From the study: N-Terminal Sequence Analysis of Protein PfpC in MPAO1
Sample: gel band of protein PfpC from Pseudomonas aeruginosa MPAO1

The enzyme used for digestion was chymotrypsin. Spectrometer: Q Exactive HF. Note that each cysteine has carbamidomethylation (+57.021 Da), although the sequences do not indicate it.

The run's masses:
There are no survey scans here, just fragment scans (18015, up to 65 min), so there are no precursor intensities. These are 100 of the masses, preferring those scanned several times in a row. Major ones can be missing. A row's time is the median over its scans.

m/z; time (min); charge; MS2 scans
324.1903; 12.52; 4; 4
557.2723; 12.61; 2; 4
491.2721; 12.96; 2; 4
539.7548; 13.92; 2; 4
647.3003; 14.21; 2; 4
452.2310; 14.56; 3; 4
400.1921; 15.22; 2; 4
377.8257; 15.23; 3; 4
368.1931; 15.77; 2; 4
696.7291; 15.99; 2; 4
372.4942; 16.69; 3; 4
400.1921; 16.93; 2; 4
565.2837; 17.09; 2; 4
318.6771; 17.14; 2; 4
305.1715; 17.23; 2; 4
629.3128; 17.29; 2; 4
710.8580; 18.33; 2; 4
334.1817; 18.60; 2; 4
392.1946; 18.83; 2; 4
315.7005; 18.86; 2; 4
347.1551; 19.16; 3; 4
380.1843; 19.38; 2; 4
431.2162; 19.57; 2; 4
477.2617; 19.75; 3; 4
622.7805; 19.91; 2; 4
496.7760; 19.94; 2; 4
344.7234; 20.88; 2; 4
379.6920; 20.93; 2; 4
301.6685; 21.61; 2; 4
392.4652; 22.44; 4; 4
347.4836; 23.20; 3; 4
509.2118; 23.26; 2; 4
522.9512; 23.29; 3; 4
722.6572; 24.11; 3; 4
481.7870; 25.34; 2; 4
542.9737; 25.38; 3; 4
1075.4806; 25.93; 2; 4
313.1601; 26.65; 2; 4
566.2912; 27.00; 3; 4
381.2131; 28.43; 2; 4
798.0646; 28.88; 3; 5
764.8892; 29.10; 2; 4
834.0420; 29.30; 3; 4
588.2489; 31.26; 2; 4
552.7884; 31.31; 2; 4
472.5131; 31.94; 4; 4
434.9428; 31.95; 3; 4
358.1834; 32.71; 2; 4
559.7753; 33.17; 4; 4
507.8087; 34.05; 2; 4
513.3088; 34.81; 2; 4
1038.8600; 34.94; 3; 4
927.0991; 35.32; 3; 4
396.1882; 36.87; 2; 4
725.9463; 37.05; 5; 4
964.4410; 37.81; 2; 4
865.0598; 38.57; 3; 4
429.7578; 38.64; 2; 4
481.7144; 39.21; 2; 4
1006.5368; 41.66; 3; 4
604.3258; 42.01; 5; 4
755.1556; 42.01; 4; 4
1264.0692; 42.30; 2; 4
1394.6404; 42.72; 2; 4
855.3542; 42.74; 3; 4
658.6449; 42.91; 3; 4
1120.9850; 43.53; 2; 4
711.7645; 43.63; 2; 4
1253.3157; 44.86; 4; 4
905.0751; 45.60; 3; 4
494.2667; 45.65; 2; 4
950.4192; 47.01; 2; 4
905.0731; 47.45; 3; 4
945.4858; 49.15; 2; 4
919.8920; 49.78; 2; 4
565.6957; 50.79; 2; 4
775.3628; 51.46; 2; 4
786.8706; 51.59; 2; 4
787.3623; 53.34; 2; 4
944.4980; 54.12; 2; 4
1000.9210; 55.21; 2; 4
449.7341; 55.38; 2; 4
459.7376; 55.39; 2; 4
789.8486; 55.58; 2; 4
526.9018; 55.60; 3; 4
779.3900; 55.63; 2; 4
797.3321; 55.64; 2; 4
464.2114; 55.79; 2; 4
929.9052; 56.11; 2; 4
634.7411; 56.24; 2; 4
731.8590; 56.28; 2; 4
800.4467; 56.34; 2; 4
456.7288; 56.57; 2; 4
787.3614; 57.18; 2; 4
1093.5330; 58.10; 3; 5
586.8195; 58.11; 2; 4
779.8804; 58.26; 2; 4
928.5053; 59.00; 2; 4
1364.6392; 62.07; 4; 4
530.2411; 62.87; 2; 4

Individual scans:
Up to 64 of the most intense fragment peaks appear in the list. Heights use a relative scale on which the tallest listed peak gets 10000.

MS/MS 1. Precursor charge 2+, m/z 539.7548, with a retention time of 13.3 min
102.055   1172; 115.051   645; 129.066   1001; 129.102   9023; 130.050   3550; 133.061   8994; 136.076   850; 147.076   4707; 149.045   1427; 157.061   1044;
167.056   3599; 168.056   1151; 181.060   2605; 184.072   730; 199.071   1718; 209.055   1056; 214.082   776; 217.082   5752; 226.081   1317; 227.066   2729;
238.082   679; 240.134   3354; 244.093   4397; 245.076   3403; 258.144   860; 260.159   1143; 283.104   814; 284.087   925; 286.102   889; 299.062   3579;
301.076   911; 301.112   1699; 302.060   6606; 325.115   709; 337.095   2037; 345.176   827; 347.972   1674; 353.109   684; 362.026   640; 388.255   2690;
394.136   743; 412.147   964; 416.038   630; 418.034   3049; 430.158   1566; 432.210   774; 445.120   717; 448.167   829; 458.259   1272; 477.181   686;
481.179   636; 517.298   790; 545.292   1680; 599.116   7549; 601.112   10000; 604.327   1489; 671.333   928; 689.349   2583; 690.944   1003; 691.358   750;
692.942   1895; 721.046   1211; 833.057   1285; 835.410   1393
Peptide call: DQGSSSEKIQ [confident, 99%]
From: Chymotrypsinogen A (P00766, Bos taurus), a common contaminant
Ions assigned:
y_1	147.076
y_2	260.159
y_3	388.255
y_4	517.298
y_5	604.327
y_6	691.358
y_8	835.410
b_2	244.093
b_3	301.112
y_1-18	129.066
y_1-17	130.050
b_2-18	226.081
b_2-17	227.066
b_3-18	283.104
b_3-17	284.087
SEK internal	345.176
SSEK internal	432.210
SEKI internal	458.259
E immonium	102.055

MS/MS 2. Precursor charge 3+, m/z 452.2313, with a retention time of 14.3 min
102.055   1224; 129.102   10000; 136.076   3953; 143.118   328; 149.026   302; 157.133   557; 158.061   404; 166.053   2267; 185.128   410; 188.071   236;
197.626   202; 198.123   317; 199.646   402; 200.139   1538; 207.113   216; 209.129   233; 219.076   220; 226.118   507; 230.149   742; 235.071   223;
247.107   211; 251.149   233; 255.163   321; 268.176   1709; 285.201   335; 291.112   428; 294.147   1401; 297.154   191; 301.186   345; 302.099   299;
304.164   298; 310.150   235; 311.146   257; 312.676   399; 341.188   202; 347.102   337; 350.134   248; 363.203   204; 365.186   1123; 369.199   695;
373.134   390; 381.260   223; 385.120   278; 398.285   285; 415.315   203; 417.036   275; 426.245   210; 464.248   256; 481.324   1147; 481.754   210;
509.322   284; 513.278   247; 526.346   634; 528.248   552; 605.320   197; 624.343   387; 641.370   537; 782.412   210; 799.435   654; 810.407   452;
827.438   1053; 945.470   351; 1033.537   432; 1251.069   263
Peptide call: KRIQDGEYAKM(ox) [confident, 99%]
From: Ketol-acid reductoisomerase (NADP(+)) (ilvC, Q9HVA2)
Ions assigned:
y_1	166.053
y_2	294.147
y_3	365.186
y_4	528.248
b_2	285.201
b_3	398.285
b_3^2	199.646
b_4	526.346
b_5	641.370
b_7	827.438
y_2-64	230.149
y_3-64	301.186
y_4-64	464.248
b_2-17	268.176
b_3-17	381.260
b_4-17	509.322
b_4-17^2	255.163
b_5-17	624.343
b_5-17^2	312.676
b_6-17^2	341.188
b_7-17	810.407
a_7	799.435
DGE internal	302.099
GEY internal	350.134
YAK internal	363.203
RIQD internal	513.278
E immonium	102.055
Y immonium	136.076

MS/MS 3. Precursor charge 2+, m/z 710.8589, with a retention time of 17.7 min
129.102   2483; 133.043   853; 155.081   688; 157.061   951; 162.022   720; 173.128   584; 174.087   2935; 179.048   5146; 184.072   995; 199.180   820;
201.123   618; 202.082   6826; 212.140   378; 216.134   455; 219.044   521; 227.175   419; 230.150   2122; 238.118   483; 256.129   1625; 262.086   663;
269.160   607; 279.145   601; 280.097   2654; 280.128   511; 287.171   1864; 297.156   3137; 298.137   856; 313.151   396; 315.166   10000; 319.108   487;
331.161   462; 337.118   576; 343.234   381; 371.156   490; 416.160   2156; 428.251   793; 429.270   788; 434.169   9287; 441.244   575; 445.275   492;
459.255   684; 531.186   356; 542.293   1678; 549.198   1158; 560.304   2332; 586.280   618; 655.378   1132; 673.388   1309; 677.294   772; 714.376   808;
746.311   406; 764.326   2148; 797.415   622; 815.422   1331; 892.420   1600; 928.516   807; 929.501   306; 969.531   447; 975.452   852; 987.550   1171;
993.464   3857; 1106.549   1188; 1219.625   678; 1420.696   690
Peptide call: NSLITKSKDPGTC [confident, 99%]
From: Putative 2C-like protein phosphatase (PA4673.14, C6JW52)
Ions assigned:
y_1	179.048
y_2	280.097
y_3	337.118
y_4	434.169
y_5	549.198
y_6	677.294
y_7	764.326
y_8	892.420
y_9	993.464
y_10	1106.549
y_11	1219.625
b_2	202.082
b_3	315.166
b_4	428.251
b_9	987.550
y_2-18	262.086
y_3-18	319.108
y_4-18	416.160
y_5-18	531.186
y_7-18	746.311
y_9-18	975.452
b_2-18	184.072
b_3-18	297.156
b_3-17	298.137
b_9-18	969.531
a_2	174.087
a_3	287.171
PG internal	155.081
SL-28 internal	173.128
LI-28 internal	199.180
SL internal	201.123
TK-18 internal	212.140
KS internal	216.134
LI internal	227.175
TK internal	230.150
PGT-18 internal	238.118
PGT internal	256.129
SKD-18 internal	313.151
SKD internal	331.161
ITK internal	343.234
DPGT internal	371.156
TKSK internal	445.275
KSKD internal	459.255
C(cam) immonium	133.043

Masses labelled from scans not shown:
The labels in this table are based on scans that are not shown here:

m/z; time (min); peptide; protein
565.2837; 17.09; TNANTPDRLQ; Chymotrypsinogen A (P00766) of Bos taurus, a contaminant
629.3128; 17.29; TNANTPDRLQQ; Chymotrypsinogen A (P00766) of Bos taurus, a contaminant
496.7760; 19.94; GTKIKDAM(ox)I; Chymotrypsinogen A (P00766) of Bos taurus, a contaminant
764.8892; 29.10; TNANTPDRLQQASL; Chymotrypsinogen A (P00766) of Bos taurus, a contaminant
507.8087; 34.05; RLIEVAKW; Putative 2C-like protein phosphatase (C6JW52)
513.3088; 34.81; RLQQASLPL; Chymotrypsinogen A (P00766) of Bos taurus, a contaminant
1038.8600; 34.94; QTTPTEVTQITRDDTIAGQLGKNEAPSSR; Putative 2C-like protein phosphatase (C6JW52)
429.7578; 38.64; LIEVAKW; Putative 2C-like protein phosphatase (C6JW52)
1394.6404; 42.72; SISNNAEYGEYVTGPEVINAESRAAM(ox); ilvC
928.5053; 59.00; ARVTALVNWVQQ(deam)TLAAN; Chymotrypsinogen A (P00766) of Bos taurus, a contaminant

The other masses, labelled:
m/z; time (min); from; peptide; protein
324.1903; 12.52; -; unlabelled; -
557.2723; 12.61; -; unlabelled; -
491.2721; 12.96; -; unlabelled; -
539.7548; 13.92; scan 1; DQGSSSEKIQ; Chymotrypsinogen A (P00766) of Bos taurus, a contaminant
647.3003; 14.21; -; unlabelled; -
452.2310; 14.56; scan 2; KRIQDGEYAKM(ox); ilvC
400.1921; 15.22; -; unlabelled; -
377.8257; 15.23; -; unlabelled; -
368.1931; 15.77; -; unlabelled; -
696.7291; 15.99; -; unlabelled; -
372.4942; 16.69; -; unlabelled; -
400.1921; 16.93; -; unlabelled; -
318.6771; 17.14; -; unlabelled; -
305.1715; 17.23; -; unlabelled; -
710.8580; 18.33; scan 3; NSLITKSKDPGTC; Putative 2C-like protein phosphatase (C6JW52)
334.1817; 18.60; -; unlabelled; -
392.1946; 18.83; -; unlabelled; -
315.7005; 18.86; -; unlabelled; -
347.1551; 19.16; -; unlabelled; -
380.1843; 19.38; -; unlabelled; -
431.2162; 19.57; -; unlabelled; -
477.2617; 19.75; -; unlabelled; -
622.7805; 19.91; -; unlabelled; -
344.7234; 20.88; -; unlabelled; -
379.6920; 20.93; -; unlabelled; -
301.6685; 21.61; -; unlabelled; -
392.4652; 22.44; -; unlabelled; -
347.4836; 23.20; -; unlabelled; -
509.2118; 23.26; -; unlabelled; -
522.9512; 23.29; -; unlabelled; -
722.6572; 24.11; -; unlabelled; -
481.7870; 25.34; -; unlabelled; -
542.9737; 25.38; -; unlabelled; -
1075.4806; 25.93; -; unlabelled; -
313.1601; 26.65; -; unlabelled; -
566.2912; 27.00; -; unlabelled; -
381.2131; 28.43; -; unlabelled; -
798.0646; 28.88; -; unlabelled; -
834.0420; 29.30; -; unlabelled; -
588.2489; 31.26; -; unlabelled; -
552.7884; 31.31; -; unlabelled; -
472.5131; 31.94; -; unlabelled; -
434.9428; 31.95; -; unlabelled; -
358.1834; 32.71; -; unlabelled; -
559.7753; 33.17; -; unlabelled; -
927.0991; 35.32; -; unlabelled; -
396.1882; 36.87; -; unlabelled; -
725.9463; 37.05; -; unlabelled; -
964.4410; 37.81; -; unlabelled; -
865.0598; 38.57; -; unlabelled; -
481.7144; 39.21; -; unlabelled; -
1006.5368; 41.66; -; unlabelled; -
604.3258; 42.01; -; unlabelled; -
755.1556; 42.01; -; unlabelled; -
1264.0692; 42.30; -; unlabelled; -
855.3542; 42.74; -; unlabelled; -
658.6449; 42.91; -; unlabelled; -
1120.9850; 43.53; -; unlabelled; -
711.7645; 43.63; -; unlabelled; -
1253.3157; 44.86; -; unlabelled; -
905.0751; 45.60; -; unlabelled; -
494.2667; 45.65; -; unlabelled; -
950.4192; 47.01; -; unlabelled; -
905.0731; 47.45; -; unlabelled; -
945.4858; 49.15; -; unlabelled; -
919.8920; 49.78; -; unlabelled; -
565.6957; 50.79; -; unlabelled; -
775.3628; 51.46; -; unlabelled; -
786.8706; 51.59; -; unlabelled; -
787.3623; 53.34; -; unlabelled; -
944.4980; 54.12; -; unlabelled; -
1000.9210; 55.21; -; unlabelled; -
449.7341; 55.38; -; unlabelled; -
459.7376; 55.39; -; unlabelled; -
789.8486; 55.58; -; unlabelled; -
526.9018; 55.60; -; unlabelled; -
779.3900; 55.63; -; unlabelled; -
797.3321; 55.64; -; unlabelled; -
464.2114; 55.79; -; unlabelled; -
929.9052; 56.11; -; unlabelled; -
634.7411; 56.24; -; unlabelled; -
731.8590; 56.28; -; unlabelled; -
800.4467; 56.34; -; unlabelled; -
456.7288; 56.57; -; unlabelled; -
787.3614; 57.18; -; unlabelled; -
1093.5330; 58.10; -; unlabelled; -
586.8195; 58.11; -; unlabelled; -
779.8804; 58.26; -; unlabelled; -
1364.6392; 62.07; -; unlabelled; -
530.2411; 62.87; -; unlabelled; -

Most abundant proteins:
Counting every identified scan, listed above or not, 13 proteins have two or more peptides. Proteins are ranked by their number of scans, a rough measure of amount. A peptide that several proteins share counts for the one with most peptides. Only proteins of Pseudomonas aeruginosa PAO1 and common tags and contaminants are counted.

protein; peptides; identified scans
Ketol-acid reductoisomerase (NADP(+)) (ilvC, Q9HVA2); 145; 717
Putative 2C-like protein phosphatase (PA4673.14, C6JW52); 121; 382
Chymotrypsinogen A (P00766, Bos taurus), a common contaminant; 82; 341
Keratin, type II cytoskeletal 1 (KRT1, P04264, Homo sapiens), a common contaminant; 10; 14
Keratin, type I cytoskeletal 10 (KRT10, P13645, Homo sapiens), a common contaminant; 7; 9
Chymotrypsinogen B (P00767, Bos taurus), a common contaminant; 6; 7
Keratin, type I cytoskeletal 9 (KRT9, P35527, Homo sapiens), a common contaminant; 6; 6
UDP-3-O-acyl-N-acetylglucosamine deacetylase (lpxC, P47205); 4; 4
Outer membrane porin F (oprF, P13794); 3; 3
Keratin, type II cytoskeletal 2 epidermal (KRT2, P35908, Homo sapiens), a common contaminant; 3; 3
MvaT DNA-binding domain-containing protein (PA2667, Q9I0H1); 2; 3
Beta-casein (CSN2, P02666, Bos taurus), a common contaminant; 2; 2
Renalase (PA4657, Q9HVD5); 2; 2